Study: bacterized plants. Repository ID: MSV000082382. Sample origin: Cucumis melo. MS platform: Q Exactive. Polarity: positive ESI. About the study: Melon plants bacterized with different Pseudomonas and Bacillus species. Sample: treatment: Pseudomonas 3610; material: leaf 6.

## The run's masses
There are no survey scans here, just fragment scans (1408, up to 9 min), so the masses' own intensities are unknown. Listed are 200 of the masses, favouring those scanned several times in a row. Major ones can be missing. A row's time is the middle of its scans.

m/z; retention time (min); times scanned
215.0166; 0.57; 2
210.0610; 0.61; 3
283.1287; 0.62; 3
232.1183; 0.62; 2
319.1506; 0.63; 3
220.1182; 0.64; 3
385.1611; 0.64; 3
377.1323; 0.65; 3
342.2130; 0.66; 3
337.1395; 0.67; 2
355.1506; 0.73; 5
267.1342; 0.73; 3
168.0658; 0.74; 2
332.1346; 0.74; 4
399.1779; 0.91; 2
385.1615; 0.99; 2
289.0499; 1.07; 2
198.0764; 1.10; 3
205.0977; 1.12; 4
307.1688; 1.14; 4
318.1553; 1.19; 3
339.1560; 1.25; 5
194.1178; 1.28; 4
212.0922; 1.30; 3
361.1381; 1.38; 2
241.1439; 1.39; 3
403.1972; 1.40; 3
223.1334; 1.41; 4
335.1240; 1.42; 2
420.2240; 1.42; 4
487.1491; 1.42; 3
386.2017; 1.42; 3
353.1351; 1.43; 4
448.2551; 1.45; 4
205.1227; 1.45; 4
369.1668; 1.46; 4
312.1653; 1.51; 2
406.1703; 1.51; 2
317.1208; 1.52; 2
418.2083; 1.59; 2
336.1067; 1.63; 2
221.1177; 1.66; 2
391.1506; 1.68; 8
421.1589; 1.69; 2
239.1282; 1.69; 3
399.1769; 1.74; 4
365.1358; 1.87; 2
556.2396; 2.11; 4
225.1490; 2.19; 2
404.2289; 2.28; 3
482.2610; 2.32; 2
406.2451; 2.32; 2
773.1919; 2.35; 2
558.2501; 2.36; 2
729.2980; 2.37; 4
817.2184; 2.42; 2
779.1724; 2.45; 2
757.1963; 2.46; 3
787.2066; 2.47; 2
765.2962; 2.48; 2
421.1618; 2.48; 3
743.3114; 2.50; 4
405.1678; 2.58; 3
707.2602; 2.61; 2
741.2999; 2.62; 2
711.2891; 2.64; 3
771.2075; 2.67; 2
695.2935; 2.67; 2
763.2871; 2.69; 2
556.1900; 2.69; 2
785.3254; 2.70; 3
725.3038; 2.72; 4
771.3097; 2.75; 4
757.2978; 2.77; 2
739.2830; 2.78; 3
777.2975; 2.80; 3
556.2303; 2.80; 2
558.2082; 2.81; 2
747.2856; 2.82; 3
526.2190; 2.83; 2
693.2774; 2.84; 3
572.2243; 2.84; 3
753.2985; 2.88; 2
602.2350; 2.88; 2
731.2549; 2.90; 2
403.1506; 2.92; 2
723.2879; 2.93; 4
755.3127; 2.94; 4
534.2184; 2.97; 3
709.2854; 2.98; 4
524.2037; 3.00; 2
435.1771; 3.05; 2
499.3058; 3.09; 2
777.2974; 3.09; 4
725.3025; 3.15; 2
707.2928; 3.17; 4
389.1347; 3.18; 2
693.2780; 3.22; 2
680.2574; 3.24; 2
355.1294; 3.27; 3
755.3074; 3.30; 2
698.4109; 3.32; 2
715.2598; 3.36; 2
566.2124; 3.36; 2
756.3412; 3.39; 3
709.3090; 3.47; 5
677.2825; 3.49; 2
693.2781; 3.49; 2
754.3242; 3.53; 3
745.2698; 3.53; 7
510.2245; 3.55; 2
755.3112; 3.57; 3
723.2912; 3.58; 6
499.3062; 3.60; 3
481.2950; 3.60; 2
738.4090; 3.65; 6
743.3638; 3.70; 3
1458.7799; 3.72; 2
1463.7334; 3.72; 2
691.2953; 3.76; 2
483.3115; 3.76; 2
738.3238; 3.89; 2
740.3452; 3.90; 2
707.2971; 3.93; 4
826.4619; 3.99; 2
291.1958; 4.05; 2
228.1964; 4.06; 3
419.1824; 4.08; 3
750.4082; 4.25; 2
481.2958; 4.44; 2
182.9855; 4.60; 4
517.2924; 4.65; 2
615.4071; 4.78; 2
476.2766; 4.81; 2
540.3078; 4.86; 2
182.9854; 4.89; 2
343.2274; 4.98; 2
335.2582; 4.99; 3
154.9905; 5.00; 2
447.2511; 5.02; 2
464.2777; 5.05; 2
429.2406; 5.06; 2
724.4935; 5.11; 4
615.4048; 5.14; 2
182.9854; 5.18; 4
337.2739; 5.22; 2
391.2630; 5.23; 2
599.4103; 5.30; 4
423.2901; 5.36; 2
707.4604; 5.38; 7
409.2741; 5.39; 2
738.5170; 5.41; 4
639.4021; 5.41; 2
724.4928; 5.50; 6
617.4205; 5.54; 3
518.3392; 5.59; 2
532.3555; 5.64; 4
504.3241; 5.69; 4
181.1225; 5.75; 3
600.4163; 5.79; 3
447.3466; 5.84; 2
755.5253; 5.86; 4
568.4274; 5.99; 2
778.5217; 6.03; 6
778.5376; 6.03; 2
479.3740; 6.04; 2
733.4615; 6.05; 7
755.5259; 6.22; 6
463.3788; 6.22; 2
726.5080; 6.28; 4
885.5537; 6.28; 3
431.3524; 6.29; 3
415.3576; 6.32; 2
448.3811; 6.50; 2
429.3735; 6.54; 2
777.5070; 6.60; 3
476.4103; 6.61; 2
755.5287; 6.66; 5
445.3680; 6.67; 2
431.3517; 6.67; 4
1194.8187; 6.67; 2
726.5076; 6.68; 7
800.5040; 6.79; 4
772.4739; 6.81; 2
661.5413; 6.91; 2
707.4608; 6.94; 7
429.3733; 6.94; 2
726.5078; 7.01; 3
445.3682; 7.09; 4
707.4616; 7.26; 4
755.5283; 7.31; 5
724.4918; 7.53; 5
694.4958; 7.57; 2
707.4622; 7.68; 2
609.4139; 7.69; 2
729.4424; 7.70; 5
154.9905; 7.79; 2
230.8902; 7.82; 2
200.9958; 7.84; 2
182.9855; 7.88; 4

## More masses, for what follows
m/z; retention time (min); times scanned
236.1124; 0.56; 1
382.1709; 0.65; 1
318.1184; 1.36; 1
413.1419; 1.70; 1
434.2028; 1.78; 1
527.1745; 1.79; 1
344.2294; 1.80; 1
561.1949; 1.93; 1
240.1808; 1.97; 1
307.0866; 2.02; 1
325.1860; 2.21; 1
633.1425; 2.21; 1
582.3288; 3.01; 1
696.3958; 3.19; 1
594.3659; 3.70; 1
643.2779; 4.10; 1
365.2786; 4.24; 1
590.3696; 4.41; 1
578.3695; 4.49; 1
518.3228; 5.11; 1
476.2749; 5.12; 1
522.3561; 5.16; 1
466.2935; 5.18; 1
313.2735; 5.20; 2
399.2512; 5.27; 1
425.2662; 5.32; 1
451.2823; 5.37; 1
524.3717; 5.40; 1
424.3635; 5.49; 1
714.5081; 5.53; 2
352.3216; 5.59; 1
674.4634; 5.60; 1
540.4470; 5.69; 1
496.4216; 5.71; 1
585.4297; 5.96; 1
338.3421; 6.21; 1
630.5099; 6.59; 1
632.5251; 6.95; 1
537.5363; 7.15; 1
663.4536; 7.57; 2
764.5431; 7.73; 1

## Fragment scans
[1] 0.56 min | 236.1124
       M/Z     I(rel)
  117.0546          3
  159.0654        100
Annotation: Tentatively triacetin, CC(=O)OCC(COC(C)=O)OC(C)=O (C9H14O6, [M+NH4]+). Estimated probability 0.57.
Peak formulas, by exact mass:
  159.0654 C7H11O4+ (C2H7NO2 lost)
Possible structures for C9H14O6 [M+NH4]+ (probability):
  triacetin, CC(=O)OCC(COC(C)=O)OC(C)=O: 0.57
  something else: 0.43

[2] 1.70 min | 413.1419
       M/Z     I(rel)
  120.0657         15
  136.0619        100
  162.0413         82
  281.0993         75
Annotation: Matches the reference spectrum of N6-Threonylcarbamoyladenosine. Formula C15H20N6O8, ion [M+H]+, structure OC1C(CO)OC(n2cnc3c(NC(=O)NC(C(=O)O)C(C)O)ncnc32)C1O.
Peak formulas, by exact mass:
  120.0657 C4H10NO3+ (*NC(C(=O)O)C(C)O)
  136.0619 C5H6N5+ protonated adenine
  162.0413 C6H4N5O+
  281.0993 C10H13N6O4+ (*n1cnc2c(NC(=O)NC(C(=O)O)C(C)O)ncnc21)

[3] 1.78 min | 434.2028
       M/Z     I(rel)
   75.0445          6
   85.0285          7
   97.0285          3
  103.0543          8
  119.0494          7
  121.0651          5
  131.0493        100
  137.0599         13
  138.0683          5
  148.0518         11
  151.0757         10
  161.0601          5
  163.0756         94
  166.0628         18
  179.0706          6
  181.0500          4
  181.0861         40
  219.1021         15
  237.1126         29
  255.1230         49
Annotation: Tentatively COc1cc(C=CCO)ccc1OC(CO)COC1OC(CO)C(O)C(O)C1O or a related isomer (C19H28O10, [M+NH4]+). Estimated probability 0.52.
Peak formulas, by exact mass:
  75.0445 C3H7O2+
  85.0285 C4H5O2+
  103.0543 C8H7+
  119.0494 C8H7O+
  121.0651 C8H9O+
  131.0493 C9H7O+
  137.0599 C8H9O2+
  148.0518 C9H8O2+•
  151.0757 C9H11O2+
  161.0601 C10H9O2+
  163.0756 C10H11O2+
  166.0628 C9H10O3+•
  179.0706 C10H11O3+
  181.0861 C10H13O3+
  219.1021 C13H15O3+
  237.1126 C13H17O4+
  255.1230 C13H19O5+
Possible structures for C19H28O10 [M+NH4]+ (probability):
  COc1cc(C=CCO)ccc1OC(CO)COC1OC(CO)C(O)C(O)C1O: 0.28
  COc1cc(C=CCOC(CO)COC2OC(CO)C(O)C(O)C2O)ccc1O: 0.13
  something else: 0.59

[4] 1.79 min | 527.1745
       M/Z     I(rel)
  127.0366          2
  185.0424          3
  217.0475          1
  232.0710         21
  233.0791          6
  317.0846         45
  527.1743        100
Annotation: Tentatively COc1cc(C=CCO)cc(OC)c1OC1OC(CO)C(O)C(O)C1OC1OCC(O)(CO)C1O or a related isomer (C22H32O13, [M+Na]+). Estimated probability 0.51. Class: Organooxygen compounds.
Peak formulas, by exact mass:
  127.0366 C4H8NaO3+
  185.0424 C6H10NaO5+
  232.0710 C11H13NaO4+•
  233.0791 C11H14NaO4+
  317.0846 C11H18NaO9+
  527.1743 C22H32NaO13+ (precursor)
Possible structures for C22H32O13 [M+Na]+ (probability):
  COc1cc(C=CCO)cc(OC)c1OC1OC(CO)C(O)C(O)C1OC1OCC(O)(CO)C1O: 0.19
  Tinosinen, COc1cc(C=CCO)cc(OC)c1OC1OC(CO)C(O)C(OC2OCC(O)(CO)C2O)C1O: 0.16
  COc1cc(C=CCO)cc(OC)c1OC1OC(CO)C(O)C(OC2OCC(O)(OC)C2O)C1O: 0.04
  something else: 0.61

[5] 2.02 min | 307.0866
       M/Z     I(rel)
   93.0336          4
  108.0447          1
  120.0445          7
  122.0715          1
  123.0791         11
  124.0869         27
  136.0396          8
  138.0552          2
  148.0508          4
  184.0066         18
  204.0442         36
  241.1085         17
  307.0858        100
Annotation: [M+H]+ of C13H14N4O3S, probably Cc1cc(C)nc(NS(=O)(=O)c2ccc(NC=O)cc2)n1. Estimated probability 0.73.
Peak formulas, by exact mass:
  93.0336 C6H5O+
  120.0445 C7H6NO+ (*c1ccc(NC=O)cc1)
  122.0715 C6H8N3+ (*Nc1nc(C)cc(C)n1)
  123.0791 C6H9N3+•
  124.0869 C6H10N3+ (*Nc1nc(C)cc(C)n1)
  136.0396 C7H6NO2+
  138.0552 C7H8NO2+
  148.0508 C7H6N3O+
  184.0066 C7H6NO3S+ (*S(=O)(=O)c1ccc(NC=O)cc1)
  204.0442 C6H10N3O3S+
  241.1085 C13H13N4O+ (H2O2S lost)
  307.0858 C13H15N4O3S+ (precursor)
Possible structures for C13H14N4O3S [M+H]+ (probability):
  Cc1cc(C)nc(NS(=O)(=O)c2ccc(NC=O)cc2)n1: 0.73
  something else: 0.27

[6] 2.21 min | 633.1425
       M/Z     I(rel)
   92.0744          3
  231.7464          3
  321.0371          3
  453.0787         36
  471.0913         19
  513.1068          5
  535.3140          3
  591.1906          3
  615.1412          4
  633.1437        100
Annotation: Tentatively Lutonarin, O=c1cc(-c2ccc(O)c(O)c2)oc2cc(OC3OC(CO)C(O)C(O)C3O)c(C3OC(CO)C(O)C(O)C3O)c(O)c12 or a related isomer (C27H30O16, [M+Na]+). Estimated probability 0.52.
Peak formulas, by exact mass:
  321.0371 C16H10NaO6+
  453.0787 C21H18NaO10+
  471.0913 C21H20NaO11+
  633.1437 C27H30NaO16+ (precursor)
Possible structures for C27H30O16 [M+Na]+ (probability):
  Lutonarin, O=c1cc(-c2ccc(O)c(O)c2)oc2cc(OC3OC(CO)C(O)C(O)C3O)c(C3OC(CO)C(O)C(O)C3O)c(O)c12: 0.19
  Meloside L, O=c1cc(-c2ccc(O)c(O)c2)oc2cc(O)c(C3OC(CO)C(O)C(O)C3OC3OC(CO)C(O)C(O)C3O)c(O)c12: 0.06
  2''-O-Galactopyranosylorientin, O=c1cc(-c2ccc(O)c(O)c2)oc2c(C3OC(CO)C(O)C(O)C3OC3OC(CO)C(O)C(O)C3O)c(O)cc(O)c12: 0.04
  something else: 0.71

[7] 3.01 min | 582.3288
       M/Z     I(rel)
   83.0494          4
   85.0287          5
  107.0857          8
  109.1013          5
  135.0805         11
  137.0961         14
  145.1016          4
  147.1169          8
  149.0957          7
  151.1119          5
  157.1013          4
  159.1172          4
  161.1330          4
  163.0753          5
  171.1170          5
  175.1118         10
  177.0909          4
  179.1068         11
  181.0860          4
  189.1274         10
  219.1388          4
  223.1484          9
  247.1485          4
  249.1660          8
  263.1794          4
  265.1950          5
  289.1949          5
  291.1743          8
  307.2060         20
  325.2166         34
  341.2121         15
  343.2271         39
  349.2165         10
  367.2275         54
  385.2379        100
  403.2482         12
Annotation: Tentatively CC(=O)C1C(O)CC2(C)C3CC=C4C(CC(OC5OC(CO)C(O)C(O)C5O)C(=O)C4(C)C)C3(C)C(=O)CC12C or a related isomer (C30H44O10, [M+NH4]+). Estimated probability 0.51.
Peak formulas, by exact mass:
  83.0494 C5H7O+
  85.0287 C4H5O2+
  107.0857 C8H11+
  109.1013 C8H13+
  135.0805 C9H11O+
  137.0961 C9H13O+
  145.1016 C11H13+
  147.1169 C11H15+
  149.0957 C10H13O+
  151.1119 C10H15O+
  157.1013 C12H13+
  161.1330 C12H17+
  163.0753 C10H11O2+
  171.1170 C13H15+
  175.1118 C12H15O+
  177.0909 C11H13O2+
  179.1068 C11H15O2+
  189.1274 C13H17O+
  219.1388 C14H19O2+
  223.1484 C17H19+
  247.1485 C19H19+
  263.1794 C20H23+
  265.1950 C20H25+
  289.1949 C22H25+
  291.1743 C21H23O+
  307.2060 C22H27O+
  325.2166 C22H29O2+
  341.2121 C22H29O3+
  343.2271 C22H31O3+
  385.2379 C24H33O4+
  403.2482 C24H35O5+
Possible structures for C30H44O10 [M+NH4]+ (probability):
  CC(=O)C1C(O)CC2(C)C3CC=C4C(CC(OC5OC(CO)C(O)C(O)C5O)C(=O)C4(C)C)C3(C)C(=O)CC12C: 0.39
  something else: 0.61

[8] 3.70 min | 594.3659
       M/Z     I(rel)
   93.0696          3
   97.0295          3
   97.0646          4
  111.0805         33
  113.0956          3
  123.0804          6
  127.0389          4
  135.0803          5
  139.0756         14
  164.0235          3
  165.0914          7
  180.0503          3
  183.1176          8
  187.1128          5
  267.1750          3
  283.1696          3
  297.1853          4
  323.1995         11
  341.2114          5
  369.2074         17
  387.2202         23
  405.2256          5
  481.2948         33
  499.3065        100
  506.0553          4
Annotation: Tentatively CC(=O)OC(C)(C)C=CC(=O)C(C)(O)C1C(O)CC2(C)C3C(O)C=C4C(CC(O)C(O)C4(C)C)C3(C)C(=O)CC12C or a related isomer (C32H48O9, [M+NH4]+). Estimated probability 0.50.
Peak formulas, by exact mass:
  111.0805 C7H11O+
  123.0804 C8H11O+
  135.0803 C9H11O+
  139.0756 C8H11O2+
  165.0914 C10H13O2+
  183.1176 C14H15+
  187.1128 C13H15O+
  297.1853 C20H25O2+
  341.2114 C22H29O3+
  481.2948 C30H41O5+
  499.3065 C30H43O6+
Possible structures for C32H48O9 [M+NH4]+ (probability):
  CC(=O)OC(C)(C)C=CC(=O)C(C)(O)C1C(O)CC2(C)C3C(O)C=C4C(CC(O)C(O)C4(C)C)C3(C)C(=O)CC12C: 0.34
  CC(=O)OC1C(C(C)(O)C(=O)C=CC(C)(C)O)C2(C)CC(=O)C3(C)C4CC(O)C(O)C(C)(C)C4=CCC3C2(C)C1O: 0.05
  CC(=O)OC(C)(C)C=CC(=O)C(C)(O)C1C(O)CC2(C)C3CC=C(C(C)C)C(CC(=O)CO)C3(CO)C(=O)CC12C: 0.04
  CC(=O)OC1C(O)C(C(C)(O)C(=O)C=CC(C)(C)O)C2(C)CC(=O)C3(C)C4CC(O)C(O)C(C)(C)C4=CCC3C12C: 0.04
  something else: 0.53

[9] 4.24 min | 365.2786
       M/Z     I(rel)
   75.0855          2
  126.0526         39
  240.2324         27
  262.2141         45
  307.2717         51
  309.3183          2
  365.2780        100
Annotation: [M+Na]+ of C19H38N2O3: Lauramidopropyl betaine, CCCCCCCCCCCC(=O)NCCC[N+](C)(C)CC(=O)[O-], or an isomer much like it. Estimated probability 0.94. Class: Carboxylic acids and derivatives.
Peak formulas, by exact mass:
  126.0526 C4H9NNaO2+
  240.2324 C15H30NO+
  262.2141 C15H29NNaO+
  307.2717 C17H36N2NaO+ (C2H2O2 lost)
  365.2780 C19H38N2NaO3+ (precursor)

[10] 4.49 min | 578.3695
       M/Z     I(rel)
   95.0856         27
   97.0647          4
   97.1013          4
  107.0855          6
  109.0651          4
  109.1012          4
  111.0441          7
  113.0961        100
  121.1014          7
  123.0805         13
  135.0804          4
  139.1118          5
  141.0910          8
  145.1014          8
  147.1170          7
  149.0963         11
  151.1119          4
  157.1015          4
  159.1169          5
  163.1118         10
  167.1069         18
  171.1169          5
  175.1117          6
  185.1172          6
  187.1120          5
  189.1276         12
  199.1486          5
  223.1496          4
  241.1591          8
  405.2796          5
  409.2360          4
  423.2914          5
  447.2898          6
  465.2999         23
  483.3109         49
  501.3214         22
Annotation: [M+NH4]+ of C32H48O8. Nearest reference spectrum Dihydrocucurbitacin b, CC12CC(O)C(C(C)(O)C(=O)CCC(C)(C)OC(C)=O)C1(C)CC(=O)C1(C)C3CC(O)C(=O)C(C)(C)C3=CCC12; the fit is partial, so an isomer is as likely.
Peak formulas, by exact mass:
  95.0856 C7H11+
  97.0647 C6H9O+
  97.1013 C7H13+
  107.0855 C8H11+
  109.0651 C7H9O+
  109.1012 C8H13+
  111.0441 C6H7O2+
  113.0961 C7H13O+
  121.1014 C9H13+
  123.0805 C8H11O+
  135.0804 C9H11O+
  139.1118 C9H15O+
  141.0910 C8H13O2+
  145.1014 C11H13+
  147.1170 C11H15+
  149.0963 C10H13O+
  157.1015 C12H13+
  159.1169 C12H15+
  163.1118 C11H15O+
  167.1069 C10H15O2+
  171.1169 C13H15+
  175.1117 C12H15O+
  185.1172 C10H17O3+
  187.1120 C13H15O+
  189.1276 C13H17O+
  199.1486 C15H19+
  447.2898 C30H39O3+
  465.2999 C30H41O4+
  483.3109 C30H43O5+
  501.3214 C30H45O6+ (C2H7NO2 lost)

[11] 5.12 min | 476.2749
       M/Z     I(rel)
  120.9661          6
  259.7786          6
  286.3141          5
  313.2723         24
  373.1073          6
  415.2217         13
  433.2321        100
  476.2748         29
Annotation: Probably LPE 16:0, C21H44NO7P, as [M+Na]+. This ion alone may not settle the call. Estimated probability 0.72.
Peak formulas, by exact mass:
  415.2217 C19H37NaO6P+ (C2H7NO lost)
  433.2321 C19H39NaO7P+ (C2H5N lost)
  476.2748 C21H44NNaO7P+ (precursor)

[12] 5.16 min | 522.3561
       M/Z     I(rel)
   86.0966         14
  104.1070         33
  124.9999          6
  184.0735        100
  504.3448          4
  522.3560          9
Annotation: Lipid: LPC 18:1 (C26H52NO7P, [M+H]+).
Peak formulas, by exact mass:
  86.0966 C5H12N+
  104.1070 C5H14NO+
  124.9999 C2H6O4P+
  184.0735 C5H15NO4P+
  522.3560 C26H53NO7P+ (precursor)

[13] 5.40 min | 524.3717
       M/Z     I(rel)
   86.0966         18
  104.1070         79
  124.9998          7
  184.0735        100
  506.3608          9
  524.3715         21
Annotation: lysophosphatidylcholine; LPC 18:0; C26H54NO7P; [M+H]+.
Peak formulas, by exact mass:
  86.0966 C5H12N+
  104.1070 C5H14NO+
  124.9998 C2H6O4P+
  184.0735 C5H15NO4P+
  506.3608 C26H53NO6P+ (H2O lost)
  524.3715 C26H55NO7P+ (precursor)

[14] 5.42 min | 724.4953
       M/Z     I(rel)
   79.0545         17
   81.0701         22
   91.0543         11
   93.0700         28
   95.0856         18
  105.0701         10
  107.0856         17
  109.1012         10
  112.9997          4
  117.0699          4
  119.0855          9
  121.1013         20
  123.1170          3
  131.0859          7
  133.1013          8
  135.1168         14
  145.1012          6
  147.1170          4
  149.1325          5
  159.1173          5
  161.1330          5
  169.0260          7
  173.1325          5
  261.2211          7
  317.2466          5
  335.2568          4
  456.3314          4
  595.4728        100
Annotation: [M+NH4]+ of C40H67O8P; probably CCC=CCC=CCC=CCCCCCCCC(=O)OCC(COP(=O)(O)OC)OC(=O)CCCCCCCC=CCC=CCC=CCC or a near isomer. Estimated probability 0.81.
Peak formulas, by exact mass:
  79.0545 C6H7+
  81.0701 C6H9+
  91.0543 C7H7+
  93.0700 C7H9+
  95.0856 C7H11+
  105.0701 C8H9+
  107.0856 C8H11+
  109.1012 C8H13+
  112.9997 CH6O4P+
  119.0855 C9H11+
  121.1013 C9H13+
  131.0859 C10H11+
  133.1013 C10H13+
  135.1168 C10H15+
  145.1012 C11H13+
  147.1170 C11H15+
  149.1325 C11H17+
  159.1173 C12H15+
  161.1330 C12H17+
  169.0260 C4H10O5P+
  173.1325 C13H17+
  261.2211 C18H29O+
  595.4728 C39H63O4+

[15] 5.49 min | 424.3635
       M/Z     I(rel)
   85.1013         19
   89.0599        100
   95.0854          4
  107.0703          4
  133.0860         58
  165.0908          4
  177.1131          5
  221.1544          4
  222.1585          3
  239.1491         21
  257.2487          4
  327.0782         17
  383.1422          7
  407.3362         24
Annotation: [M+NH4]+ of C22H46O6; probably Laureth-5, CCCCCCCCCCCCOCCOCCOCCOCCOCCO or a near isomer. Estimated probability 0.80.
Peak formulas, by exact mass:
  85.1013 C6H13+
  107.0703 C4H11O3+
  239.1491 C10H23O6+
  407.3362 C22H47O6+ (NH3 lost)

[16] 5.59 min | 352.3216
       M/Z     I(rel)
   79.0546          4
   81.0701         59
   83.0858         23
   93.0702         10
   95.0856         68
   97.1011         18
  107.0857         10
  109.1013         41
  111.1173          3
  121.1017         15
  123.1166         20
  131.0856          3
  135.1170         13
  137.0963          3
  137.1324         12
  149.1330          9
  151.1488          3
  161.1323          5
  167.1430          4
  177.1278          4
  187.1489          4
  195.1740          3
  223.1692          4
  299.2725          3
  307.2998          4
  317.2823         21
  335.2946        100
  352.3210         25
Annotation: A weak lead: FA 22:3, C22H38O2, [M+NH4]+. Estimated probability 0.55.
Peak formulas, by exact mass:
  79.0546 C6H7+
  81.0701 C6H9+
  83.0858 C6H11+
  93.0702 C7H9+
  95.0856 C7H11+
  97.1011 C7H13+
  107.0857 C8H11+
  109.1013 C8H13+
  121.1017 C9H13+
  123.1166 C9H15+
  135.1170 C10H15+
  137.1324 C10H17+
  149.1330 C11H17+
  161.1323 C12H17+
  167.1430 C11H19O+
  187.1489 C14H19+
  223.1692 C14H23O2+
  307.2998 C21H39O+ (CH3NO lost)
  335.2946 C22H39O2+ (NH3 lost)
  352.3210 C22H42NO2+ (precursor)

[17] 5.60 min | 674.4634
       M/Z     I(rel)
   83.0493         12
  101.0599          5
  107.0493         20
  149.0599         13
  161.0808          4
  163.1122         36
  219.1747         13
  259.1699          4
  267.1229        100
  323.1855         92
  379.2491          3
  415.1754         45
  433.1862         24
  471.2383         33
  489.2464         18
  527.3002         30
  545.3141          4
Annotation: [M+NH4]+ of C39H60O8, probably CC(C)(C)c1cc(CCC(=O)OCC(CO)(CO)COC(=O)CCc2cc(C(C)(C)C)c(O)c(C(C)(C)C)c2)cc(C(C)(C)C)c1O. Estimated probability 0.77. Class: Benzene and substituted derivatives.
Peak formulas, by exact mass:
  83.0493 C5H7O+
  101.0599 C5H9O2+
  107.0493 C7H7O+ hydroxybenzyl
  149.0599 C9H9O2+
  161.0808 C7H13O4+
  163.1122 C11H15O+
  219.1747 C15H23O+ (*Cc1cc(C(C)(C)C)c(O)c(C(C)(C)C)c1)
  259.1699 C17H23O2+
  267.1229 C14H19O5+
  323.1855 C18H27O5+
  433.1862 C23H29O8+
Possible structures for C39H60O8 [M+NH4]+ (probability):
  CC(C)(C)c1cc(CCC(=O)OCC(CO)(CO)COC(=O)CCc2cc(C(C)(C)C)c(O)c(C(C)(C)C)c2)cc(C(C)(C)C)c1O: 0.77
  something else: 0.23

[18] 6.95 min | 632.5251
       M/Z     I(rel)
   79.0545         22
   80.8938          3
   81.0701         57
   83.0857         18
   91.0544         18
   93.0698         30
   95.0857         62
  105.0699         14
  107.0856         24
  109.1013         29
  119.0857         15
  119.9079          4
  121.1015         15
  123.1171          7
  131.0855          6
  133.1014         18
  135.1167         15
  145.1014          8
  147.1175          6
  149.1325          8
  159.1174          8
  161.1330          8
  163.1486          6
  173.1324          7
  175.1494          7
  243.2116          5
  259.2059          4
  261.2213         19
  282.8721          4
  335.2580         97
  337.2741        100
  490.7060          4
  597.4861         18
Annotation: Lipid: DG 18:2_18:3 (C39H66O5, [M+NH4]+). Chain lengths come from the fragments; sn-positions and double-bond positions are open.
Peak formulas, by exact mass:
  79.0545 C6H7+
  81.0701 C6H9+
  83.0857 C6H11+
  91.0544 C7H7+
  93.0698 C7H9+
  95.0857 C7H11+
  105.0699 C8H9+
  107.0856 C8H11+
  109.1013 C8H13+
  119.0857 C9H11+
  121.1015 C9H13+
  123.1171 C9H15+
  131.0855 C10H11+
  133.1014 C10H13+
  135.1167 C10H15+
  145.1014 C11H13+
  147.1175 C11H15+
  149.1325 C11H17+
  159.1174 C12H15+
  161.1330 C12H17+
  163.1486 C12H19+
  173.1324 C13H17+
  243.2116 C18H27+
  261.2213 C18H29O+
  335.2580 C21H35O3+
  337.2741 C21H37O3+

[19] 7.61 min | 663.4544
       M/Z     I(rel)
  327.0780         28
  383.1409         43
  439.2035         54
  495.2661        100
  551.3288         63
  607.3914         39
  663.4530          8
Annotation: Neutral formula C42H63O4P ([M+H]+); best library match Tris(2,4-di-tert-butylphenyl)phosphate, SMILES CC(C)(C)c1ccc(OP(=O)(Oc2ccc(C(C)(C)C)cc2C(C)(C)C)Oc2ccc(C(C)(C)C)cc2C(C)(C)C)c(C(C)(C)C)c1. Isomers are not excluded.
Peak formulas, by exact mass:
  383.1409 C22H24O4P+
  439.2035 C26H32O4P+
  495.2661 C30H40O4P+
  551.3288 C34H48O4P+
  607.3914 C38H56O4P+ (C4H8 lost)
  663.4530 C42H64O4P+ (precursor)

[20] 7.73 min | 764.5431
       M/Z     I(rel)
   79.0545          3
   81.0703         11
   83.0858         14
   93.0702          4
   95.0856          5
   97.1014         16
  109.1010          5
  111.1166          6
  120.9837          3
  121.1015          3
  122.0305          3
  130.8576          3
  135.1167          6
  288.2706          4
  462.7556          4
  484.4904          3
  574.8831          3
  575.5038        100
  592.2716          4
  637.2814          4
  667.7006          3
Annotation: Level 3: PG 34:2 | C40H75O10P | [M+NH4]+.
Peak formulas, by exact mass:
  81.0703 C6H9+
  83.0858 C6H11+
  95.0856 C7H11+
  97.1014 C7H13+
  109.1010 C8H13+
  111.1166 C8H15+
  135.1167 C10H15+
  575.5038 C37H67O4+

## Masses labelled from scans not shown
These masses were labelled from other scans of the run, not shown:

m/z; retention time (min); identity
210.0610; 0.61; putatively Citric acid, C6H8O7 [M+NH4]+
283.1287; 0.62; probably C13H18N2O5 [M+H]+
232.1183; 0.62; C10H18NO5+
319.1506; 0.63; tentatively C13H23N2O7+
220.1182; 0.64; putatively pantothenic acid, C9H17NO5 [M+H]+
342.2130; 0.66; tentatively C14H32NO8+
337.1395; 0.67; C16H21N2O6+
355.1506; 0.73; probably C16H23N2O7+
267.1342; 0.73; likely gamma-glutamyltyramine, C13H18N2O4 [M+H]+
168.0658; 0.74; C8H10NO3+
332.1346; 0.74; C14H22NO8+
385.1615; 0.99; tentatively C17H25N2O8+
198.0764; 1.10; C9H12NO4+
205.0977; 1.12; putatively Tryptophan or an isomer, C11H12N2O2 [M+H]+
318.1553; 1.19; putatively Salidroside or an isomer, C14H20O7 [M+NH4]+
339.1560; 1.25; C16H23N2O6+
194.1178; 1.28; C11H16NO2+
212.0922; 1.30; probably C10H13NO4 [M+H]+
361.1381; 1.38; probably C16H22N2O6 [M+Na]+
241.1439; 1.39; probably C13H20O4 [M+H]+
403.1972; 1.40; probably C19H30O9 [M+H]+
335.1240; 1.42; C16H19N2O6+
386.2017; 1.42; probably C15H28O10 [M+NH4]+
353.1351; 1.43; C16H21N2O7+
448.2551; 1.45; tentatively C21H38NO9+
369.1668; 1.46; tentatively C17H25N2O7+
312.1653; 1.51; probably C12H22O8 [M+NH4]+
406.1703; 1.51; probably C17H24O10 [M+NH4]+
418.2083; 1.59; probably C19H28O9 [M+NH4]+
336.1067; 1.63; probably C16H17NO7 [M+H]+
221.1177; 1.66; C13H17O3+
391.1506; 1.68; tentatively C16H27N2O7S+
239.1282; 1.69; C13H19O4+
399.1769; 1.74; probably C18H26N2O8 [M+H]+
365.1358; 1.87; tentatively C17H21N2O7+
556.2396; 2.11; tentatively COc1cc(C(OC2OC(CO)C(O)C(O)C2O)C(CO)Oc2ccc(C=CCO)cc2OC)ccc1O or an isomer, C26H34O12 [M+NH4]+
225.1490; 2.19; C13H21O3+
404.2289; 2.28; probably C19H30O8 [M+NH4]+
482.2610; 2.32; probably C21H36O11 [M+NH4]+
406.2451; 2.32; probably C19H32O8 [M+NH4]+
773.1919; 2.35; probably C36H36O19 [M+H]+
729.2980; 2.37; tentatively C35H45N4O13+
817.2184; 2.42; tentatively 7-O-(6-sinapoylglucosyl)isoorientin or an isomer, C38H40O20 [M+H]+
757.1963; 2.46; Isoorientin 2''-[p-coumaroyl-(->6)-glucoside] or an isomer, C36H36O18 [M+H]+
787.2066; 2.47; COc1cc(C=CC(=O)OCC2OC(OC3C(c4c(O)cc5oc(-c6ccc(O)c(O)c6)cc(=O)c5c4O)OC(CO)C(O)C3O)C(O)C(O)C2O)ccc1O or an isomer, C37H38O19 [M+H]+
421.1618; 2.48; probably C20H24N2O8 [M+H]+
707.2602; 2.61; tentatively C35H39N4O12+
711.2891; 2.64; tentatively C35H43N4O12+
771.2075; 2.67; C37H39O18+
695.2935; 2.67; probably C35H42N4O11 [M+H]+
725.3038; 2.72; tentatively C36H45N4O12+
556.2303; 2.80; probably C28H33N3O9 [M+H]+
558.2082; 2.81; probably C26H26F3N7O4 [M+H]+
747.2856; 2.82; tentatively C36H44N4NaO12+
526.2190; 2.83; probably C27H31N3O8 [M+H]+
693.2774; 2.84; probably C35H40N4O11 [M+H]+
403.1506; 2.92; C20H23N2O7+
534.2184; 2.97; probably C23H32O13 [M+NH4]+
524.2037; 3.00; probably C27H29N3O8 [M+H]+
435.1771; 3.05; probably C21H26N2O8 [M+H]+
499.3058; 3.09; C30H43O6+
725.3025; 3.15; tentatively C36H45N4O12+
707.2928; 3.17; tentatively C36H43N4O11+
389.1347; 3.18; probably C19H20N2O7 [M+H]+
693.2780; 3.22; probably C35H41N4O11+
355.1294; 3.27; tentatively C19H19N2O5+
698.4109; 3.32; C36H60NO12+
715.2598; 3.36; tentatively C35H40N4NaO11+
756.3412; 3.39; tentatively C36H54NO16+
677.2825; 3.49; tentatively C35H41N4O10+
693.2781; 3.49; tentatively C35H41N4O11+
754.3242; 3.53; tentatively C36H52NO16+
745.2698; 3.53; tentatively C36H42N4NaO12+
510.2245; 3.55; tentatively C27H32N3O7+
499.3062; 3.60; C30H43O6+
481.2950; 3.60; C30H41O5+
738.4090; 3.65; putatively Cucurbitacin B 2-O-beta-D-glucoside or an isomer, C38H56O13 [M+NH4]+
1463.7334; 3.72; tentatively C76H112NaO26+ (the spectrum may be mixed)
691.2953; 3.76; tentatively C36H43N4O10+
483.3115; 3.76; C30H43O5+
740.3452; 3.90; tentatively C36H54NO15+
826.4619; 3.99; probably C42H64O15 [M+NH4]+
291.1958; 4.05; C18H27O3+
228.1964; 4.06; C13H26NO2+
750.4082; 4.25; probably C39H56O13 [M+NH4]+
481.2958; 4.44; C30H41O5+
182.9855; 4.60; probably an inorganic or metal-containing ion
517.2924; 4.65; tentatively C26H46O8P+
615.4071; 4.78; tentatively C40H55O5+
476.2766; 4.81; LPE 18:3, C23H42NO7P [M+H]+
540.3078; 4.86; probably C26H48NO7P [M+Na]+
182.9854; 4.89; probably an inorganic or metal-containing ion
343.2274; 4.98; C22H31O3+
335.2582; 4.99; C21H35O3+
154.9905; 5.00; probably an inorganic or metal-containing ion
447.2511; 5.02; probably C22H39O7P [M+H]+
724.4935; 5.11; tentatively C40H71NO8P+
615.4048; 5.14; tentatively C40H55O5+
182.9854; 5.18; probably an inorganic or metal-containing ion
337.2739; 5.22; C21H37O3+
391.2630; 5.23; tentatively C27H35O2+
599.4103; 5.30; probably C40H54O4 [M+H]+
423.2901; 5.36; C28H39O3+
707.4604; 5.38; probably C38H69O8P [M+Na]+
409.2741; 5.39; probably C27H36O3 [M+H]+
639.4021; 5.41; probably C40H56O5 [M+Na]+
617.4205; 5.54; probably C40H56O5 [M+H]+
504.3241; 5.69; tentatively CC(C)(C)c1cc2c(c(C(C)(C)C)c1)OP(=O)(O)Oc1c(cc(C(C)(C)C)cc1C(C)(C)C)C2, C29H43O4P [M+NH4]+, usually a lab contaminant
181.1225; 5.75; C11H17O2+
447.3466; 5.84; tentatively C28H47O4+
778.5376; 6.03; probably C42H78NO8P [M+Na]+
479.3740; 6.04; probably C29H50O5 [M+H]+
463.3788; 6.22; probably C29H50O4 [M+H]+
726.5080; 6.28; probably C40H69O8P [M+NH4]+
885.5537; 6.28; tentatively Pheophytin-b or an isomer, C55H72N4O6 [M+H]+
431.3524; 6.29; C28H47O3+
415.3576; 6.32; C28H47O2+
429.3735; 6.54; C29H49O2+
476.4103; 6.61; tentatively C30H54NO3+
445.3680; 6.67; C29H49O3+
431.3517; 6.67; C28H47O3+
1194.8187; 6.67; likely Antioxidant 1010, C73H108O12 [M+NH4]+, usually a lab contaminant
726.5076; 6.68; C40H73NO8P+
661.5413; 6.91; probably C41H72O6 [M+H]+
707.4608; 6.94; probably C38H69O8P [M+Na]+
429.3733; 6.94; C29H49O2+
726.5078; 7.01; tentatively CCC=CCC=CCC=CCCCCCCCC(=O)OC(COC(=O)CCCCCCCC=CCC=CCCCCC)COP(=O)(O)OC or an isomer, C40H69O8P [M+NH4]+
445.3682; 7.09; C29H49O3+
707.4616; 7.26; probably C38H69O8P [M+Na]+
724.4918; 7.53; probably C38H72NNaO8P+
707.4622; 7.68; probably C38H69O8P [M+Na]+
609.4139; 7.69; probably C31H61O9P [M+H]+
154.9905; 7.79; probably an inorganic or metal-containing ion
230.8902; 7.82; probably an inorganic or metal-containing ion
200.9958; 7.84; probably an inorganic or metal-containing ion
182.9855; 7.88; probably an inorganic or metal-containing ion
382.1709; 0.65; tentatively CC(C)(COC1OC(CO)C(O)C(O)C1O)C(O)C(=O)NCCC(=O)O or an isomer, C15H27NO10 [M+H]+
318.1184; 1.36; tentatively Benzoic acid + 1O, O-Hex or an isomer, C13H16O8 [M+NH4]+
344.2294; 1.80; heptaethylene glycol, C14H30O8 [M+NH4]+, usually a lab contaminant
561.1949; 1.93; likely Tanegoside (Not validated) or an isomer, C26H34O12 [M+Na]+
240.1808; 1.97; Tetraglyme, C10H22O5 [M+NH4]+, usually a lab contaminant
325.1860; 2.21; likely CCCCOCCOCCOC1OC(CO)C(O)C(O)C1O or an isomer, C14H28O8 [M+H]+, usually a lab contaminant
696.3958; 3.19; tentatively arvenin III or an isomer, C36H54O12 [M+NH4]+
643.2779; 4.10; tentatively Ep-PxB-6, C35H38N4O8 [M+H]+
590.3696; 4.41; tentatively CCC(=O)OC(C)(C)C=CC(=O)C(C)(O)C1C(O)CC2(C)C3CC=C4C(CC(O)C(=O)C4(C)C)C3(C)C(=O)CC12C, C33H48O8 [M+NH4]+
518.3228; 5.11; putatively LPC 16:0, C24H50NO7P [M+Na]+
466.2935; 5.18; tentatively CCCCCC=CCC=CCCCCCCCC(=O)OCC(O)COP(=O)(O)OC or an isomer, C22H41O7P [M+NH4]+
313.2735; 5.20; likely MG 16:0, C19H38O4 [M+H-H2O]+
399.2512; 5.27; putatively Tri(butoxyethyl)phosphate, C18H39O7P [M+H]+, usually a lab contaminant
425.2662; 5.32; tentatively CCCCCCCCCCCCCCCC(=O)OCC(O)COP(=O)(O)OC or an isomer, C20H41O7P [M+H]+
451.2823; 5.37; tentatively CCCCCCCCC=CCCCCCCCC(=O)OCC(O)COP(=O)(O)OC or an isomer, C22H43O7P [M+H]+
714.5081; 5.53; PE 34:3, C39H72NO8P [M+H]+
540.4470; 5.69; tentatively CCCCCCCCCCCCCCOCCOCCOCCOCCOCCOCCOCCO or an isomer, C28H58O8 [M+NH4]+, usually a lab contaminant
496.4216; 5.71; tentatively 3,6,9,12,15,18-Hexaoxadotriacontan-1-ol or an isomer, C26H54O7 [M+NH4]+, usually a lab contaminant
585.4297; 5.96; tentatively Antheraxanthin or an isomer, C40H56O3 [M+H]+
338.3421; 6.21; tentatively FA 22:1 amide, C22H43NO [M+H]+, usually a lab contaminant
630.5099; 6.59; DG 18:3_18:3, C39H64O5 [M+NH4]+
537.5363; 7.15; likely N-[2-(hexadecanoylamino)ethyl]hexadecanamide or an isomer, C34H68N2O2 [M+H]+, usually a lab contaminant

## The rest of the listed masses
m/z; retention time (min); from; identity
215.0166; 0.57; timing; probably [M+Na]+ of the molecule that gives 210.0610 (putatively Citric acid)
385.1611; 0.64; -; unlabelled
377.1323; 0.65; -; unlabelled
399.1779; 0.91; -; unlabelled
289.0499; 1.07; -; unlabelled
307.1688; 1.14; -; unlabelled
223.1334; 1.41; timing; probably [M+H-H2O]+ of the molecule that gives 241.1439 (C13H20O4)
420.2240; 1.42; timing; probably [M+NH4]+ of the molecule that gives 403.1972 (C19H30O9)
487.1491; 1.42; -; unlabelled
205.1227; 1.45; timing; probably [M+H-2H2O]+ of the molecule that gives 241.1439 (C13H20O4)
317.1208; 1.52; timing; probably [M+Na]+ of the molecule that gives 312.1653 (C12H22O8)
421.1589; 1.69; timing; probably [M+Na]+ of the molecule that gives 399.1769 (C18H26N2O8)
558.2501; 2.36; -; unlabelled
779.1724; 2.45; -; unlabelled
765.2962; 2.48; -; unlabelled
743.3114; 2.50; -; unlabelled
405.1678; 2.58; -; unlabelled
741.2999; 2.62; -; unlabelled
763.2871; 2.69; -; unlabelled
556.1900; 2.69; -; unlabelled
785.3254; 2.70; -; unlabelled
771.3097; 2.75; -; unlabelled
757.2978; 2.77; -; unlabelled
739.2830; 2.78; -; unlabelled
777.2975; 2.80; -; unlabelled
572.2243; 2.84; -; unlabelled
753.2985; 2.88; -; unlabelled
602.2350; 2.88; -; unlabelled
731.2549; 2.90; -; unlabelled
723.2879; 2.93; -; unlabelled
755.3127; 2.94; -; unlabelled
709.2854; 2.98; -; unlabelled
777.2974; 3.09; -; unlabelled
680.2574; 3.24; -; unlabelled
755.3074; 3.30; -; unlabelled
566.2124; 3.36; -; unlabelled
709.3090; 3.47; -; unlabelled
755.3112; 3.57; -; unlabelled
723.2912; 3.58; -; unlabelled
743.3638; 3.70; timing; probably [M+Na]+ of the molecule that gives 738.4090 (putatively Cucurbitacin B 2-O-beta-D-glucoside or an isomer)
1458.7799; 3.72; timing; probably [2M+NH4]+ of the molecule that gives 738.4090 (putatively Cucurbitacin B 2-O-beta-D-glucoside or an isomer)
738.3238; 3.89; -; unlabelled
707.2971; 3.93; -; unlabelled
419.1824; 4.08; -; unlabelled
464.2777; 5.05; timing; probably [M+NH4]+ of the molecule that gives 447.2511 (C22H39O7P)
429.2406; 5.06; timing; probably [M+H-H2O]+ of the molecule that gives 447.2511 (C22H39O7P)
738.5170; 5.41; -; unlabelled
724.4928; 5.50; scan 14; likely CCC=CCC=CCC=CCCCCCCCC(=O)OCC(COP(=O)(O)OC)OC(=O)CCCCCCCC=CCC=CCC=CCC or an isomer, C40H67O8P [M+NH4]+
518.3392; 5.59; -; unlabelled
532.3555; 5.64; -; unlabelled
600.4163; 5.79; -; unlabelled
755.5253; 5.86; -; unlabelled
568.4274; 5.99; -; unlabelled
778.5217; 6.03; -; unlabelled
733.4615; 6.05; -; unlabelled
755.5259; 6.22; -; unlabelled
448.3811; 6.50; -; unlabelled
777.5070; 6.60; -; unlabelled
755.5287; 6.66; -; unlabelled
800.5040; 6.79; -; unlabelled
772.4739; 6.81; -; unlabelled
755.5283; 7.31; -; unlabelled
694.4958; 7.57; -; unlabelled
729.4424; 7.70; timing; probably [M+2Na-H]+ of the molecule that gives 707.4622 (C38H69O8P)
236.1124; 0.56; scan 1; tentatively triacetin, C9H14O6 [M+NH4]+
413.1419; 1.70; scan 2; putatively N6-Threonylcarbamoyladenosine, C15H20N6O8 [M+H]+
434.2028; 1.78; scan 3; tentatively COc1cc(C=CCO)ccc1OC(CO)COC1OC(CO)C(O)C(O)C1O or an isomer, C19H28O10 [M+NH4]+
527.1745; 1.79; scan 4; tentatively COc1cc(C=CCO)cc(OC)c1OC1OC(CO)C(O)C(O)C1OC1OCC(O)(CO)C1O or an isomer, C22H32O13 [M+Na]+
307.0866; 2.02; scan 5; likely Cc1cc(C)nc(NS(=O)(=O)c2ccc(NC=O)cc2)n1, C13H14N4O3S [M+H]+
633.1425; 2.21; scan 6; tentatively Lutonarin or an isomer, C27H30O16 [M+Na]+
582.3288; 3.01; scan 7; tentatively CC(=O)C1C(O)CC2(C)C3CC=C4C(CC(OC5OC(CO)C(O)C(O)C5O)C(=O)C4(C)C)C3(C)C(=O)CC12C or an isomer, C30H44O10 [M+NH4]+
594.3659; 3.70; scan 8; tentatively CC(=O)OC(C)(C)C=CC(=O)C(C)(O)C1C(O)CC2(C)C3C(O)C=C4C(CC(O)C(O)C4(C)C)C3(C)C(=O)CC12C or an isomer, C32H48O9 [M+NH4]+
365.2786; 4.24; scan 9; Lauramidopropyl betaine or an isomer, C19H38N2O3 [M+Na]+, usually a lab contaminant
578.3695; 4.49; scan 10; tentatively Dihydrocucurbitacin b or an isomer, C32H48O8 [M+NH4]+
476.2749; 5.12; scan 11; likely LPE 16:0, C21H44NO7P [M+Na]+
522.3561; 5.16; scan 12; LPC 18:1, C26H52NO7P [M+H]+
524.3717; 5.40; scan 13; LPC 18:0, C26H54NO7P [M+H]+
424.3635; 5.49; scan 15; likely Laureth-5 or an isomer, C22H46O6 [M+NH4]+, usually a lab contaminant
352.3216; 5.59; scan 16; tentatively FA 22:3, C22H38O2 [M+NH4]+
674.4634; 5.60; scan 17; likely CC(C)(C)c1cc(CCC(=O)OCC(CO)(CO)COC(=O)CCc2cc(C(C)(C)C)c(O)c(C(C)(C)C)c2)cc(C(C)(C)C)c1O, C39H60O8 [M+NH4]+, usually a lab contaminant
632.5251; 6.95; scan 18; DG 18:2_18:3, C39H66O5 [M+NH4]+
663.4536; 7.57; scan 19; putatively Tris(2,4-di-tert-butylphenyl)phosphate, C42H63O4P [M+H]+, usually a lab contaminant
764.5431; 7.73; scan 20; PG 34:2 or its isomer BMP, C40H75O10P [M+NH4]+

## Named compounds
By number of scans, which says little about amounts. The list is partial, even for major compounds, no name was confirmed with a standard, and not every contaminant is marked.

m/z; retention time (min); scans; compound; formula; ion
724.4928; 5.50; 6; likely CCC=CCC=CCC=CCCCCCCCC(=O)OCC(COP(=O)(O)OC)OC(=O)CCCCCCCC=CCC=CCC=CCC or an isomer; C40H67O8P; [M+NH4]+
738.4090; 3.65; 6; putatively Cucurbitacin B 2-O-beta-D-glucoside or an isomer; C38H56O13; [M+NH4]+
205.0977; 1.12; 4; putatively Tryptophan or an isomer; C11H12N2O2; [M+H]+
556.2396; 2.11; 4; tentatively COc1cc(C(OC2OC(CO)C(O)C(O)C2O)C(CO)Oc2ccc(C=CCO)cc2OC)ccc1O or an isomer; C26H34O12; [M+NH4]+
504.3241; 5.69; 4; tentatively CC(C)(C)c1cc2c(c(C(C)(C)C)c1)OP(=O)(O)Oc1c(cc(C(C)(C)C)cc1C(C)(C)C)C2, usually a lab contaminant; C29H43O4P; [M+NH4]+
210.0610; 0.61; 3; putatively Citric acid; C6H8O7; [M+NH4]+
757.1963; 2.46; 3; Isoorientin 2''-[p-coumaroyl-(->6)-glucoside] or an isomer; C36H36O18; [M+H]+
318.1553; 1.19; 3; putatively Salidroside or an isomer; C14H20O7; [M+NH4]+
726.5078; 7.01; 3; tentatively CCC=CCC=CCC=CCCCCCCCC(=O)OC(COC(=O)CCCCCCCC=CCC=CCCCCC)COP(=O)(O)OC or an isomer; C40H69O8P; [M+NH4]+
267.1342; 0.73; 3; likely gamma-glutamyltyramine; C13H18N2O4; [M+H]+
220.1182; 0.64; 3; putatively pantothenic acid; C9H17NO5; [M+H]+
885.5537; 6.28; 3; tentatively Pheophytin-b or an isomer; C55H72N4O6; [M+H]+
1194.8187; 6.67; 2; likely Antioxidant 1010, usually a lab contaminant; C73H108O12; [M+NH4]+
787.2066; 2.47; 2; COc1cc(C=CC(=O)OCC2OC(OC3C(c4c(O)cc5oc(-c6ccc(O)c(O)c6)cc(=O)c5c4O)OC(CO)C(O)C3O)C(O)C(O)C2O)ccc1O or an isomer; C37H38O19; [M+H]+
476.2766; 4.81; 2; LPE 18:3; C23H42NO7P; [M+H]+
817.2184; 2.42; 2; tentatively 7-O-(6-sinapoylglucosyl)isoorientin or an isomer; C38H40O20; [M+H]+
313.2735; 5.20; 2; likely MG 16:0; C19H38O4; [M+H-H2O]+
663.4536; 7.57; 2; putatively Tris(2,4-di-tert-butylphenyl)phosphate, usually a lab contaminant; C42H63O4P; [M+H]+
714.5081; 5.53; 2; PE 34:3; C39H72NO8P; [M+H]+
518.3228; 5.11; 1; putatively LPC 16:0; C24H50NO7P; [M+Na]+
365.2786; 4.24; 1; Lauramidopropyl betaine or an isomer, usually a lab contaminant; C19H38N2O3; [M+Na]+
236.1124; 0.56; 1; tentatively triacetin; C9H14O6; [M+NH4]+
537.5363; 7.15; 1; likely N-[2-(hexadecanoylamino)ethyl]hexadecanamide or an isomer, usually a lab contaminant; C34H68N2O2; [M+H]+
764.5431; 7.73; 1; PG 34:2 or its isomer BMP; C40H75O10P; [M+NH4]+
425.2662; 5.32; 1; tentatively CCCCCCCCCCCCCCCC(=O)OCC(O)COP(=O)(O)OC or an isomer; C20H41O7P; [M+H]+
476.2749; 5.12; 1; likely LPE 16:0; C21H44NO7P; [M+Na]+
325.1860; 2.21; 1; likely CCCCOCCOCCOC1OC(CO)C(O)C(O)C1O or an isomer, usually a lab contaminant; C14H28O8; [M+H]+
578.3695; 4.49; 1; tentatively Dihydrocucurbitacin b or an isomer; C32H48O8; [M+NH4]+
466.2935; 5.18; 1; tentatively CCCCCC=CCC=CCCCCCCCC(=O)OCC(O)COP(=O)(O)OC or an isomer; C22H41O7P; [M+NH4]+
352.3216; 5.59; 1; tentatively FA 22:3; C22H38O2; [M+NH4]+
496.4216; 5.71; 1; tentatively 3,6,9,12,15,18-Hexaoxadotriacontan-1-ol or an isomer, usually a lab contaminant; C26H54O7; [M+NH4]+
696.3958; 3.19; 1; tentatively arvenin III or an isomer; C36H54O12; [M+NH4]+
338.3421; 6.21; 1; tentatively FA 22:1 amide, usually a lab contaminant; C22H43NO; [M+H]+
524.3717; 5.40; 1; LPC 18:0; C26H54NO7P; [M+H]+
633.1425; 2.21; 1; tentatively Lutonarin or an isomer; C27H30O16; [M+Na]+
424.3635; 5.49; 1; likely Laureth-5 or an isomer, usually a lab contaminant; C22H46O6; [M+NH4]+
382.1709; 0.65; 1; tentatively CC(C)(COC1OC(CO)C(O)C(O)C1O)C(O)C(=O)NCCC(=O)O or an isomer; C15H27NO10; [M+H]+
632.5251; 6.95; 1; DG 18:2_18:3; C39H66O5; [M+NH4]+
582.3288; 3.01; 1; tentatively CC(=O)C1C(O)CC2(C)C3CC=C4C(CC(OC5OC(CO)C(O)C(O)C5O)C(=O)C4(C)C)C3(C)C(=O)CC12C or an isomer; C30H44O10; [M+NH4]+
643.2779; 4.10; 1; tentatively Ep-PxB-6; C35H38N4O8; [M+H]+
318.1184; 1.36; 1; tentatively Benzoic acid + 1O, O-Hex or an isomer; C13H16O8; [M+NH4]+
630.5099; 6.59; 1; DG 18:3_18:3; C39H64O5; [M+NH4]+
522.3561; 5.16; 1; LPC 18:1; C26H52NO7P; [M+H]+
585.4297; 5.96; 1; tentatively Antheraxanthin or an isomer; C40H56O3; [M+H]+
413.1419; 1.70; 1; putatively N6-Threonylcarbamoyladenosine; C15H20N6O8; [M+H]+
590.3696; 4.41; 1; tentatively CCC(=O)OC(C)(C)C=CC(=O)C(C)(O)C1C(O)CC2(C)C3CC=C4C(CC(O)C(=O)C4(C)C)C3(C)C(=O)CC12C; C33H48O8; [M+NH4]+
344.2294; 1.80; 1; heptaethylene glycol, usually a lab contaminant; C14H30O8; [M+NH4]+
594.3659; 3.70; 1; tentatively CC(=O)OC(C)(C)C=CC(=O)C(C)(O)C1C(O)CC2(C)C3C(O)C=C4C(CC(O)C(O)C4(C)C)C3(C)C(=O)CC12C or an isomer; C32H48O9; [M+NH4]+
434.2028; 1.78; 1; tentatively COc1cc(C=CCO)ccc1OC(CO)COC1OC(CO)C(O)C(O)C1O or an isomer; C19H28O10; [M+NH4]+
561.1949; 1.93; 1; likely Tanegoside (Not validated) or an isomer; C26H34O12; [M+Na]+
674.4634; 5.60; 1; likely CC(C)(C)c1cc(CCC(=O)OCC(CO)(CO)COC(=O)CCc2cc(C(C)(C)C)c(O)c(C(C)(C)C)c2)cc(C(C)(C)C)c1O, usually a lab contaminant; C39H60O8; [M+NH4]+
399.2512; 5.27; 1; putatively Tri(butoxyethyl)phosphate, usually a lab contaminant; C18H39O7P; [M+H]+
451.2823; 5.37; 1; tentatively CCCCCCCCC=CCCCCCCCC(=O)OCC(O)COP(=O)(O)OC or an isomer; C22H43O7P; [M+H]+
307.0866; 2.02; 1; likely Cc1cc(C)nc(NS(=O)(=O)c2ccc(NC=O)cc2)n1; C13H14N4O3S; [M+H]+
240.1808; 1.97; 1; Tetraglyme, usually a lab contaminant; C10H22O5; [M+NH4]+
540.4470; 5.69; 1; tentatively CCCCCCCCCCCCCCOCCOCCOCCOCCOCCOCCOCCO or an isomer, usually a lab contaminant; C28H58O8; [M+NH4]+
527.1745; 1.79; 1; tentatively COc1cc(C=CCO)cc(OC)c1OC1OC(CO)C(O)C(O)C1OC1OCC(O)(CO)C1O or an isomer; C22H32O13; [M+Na]+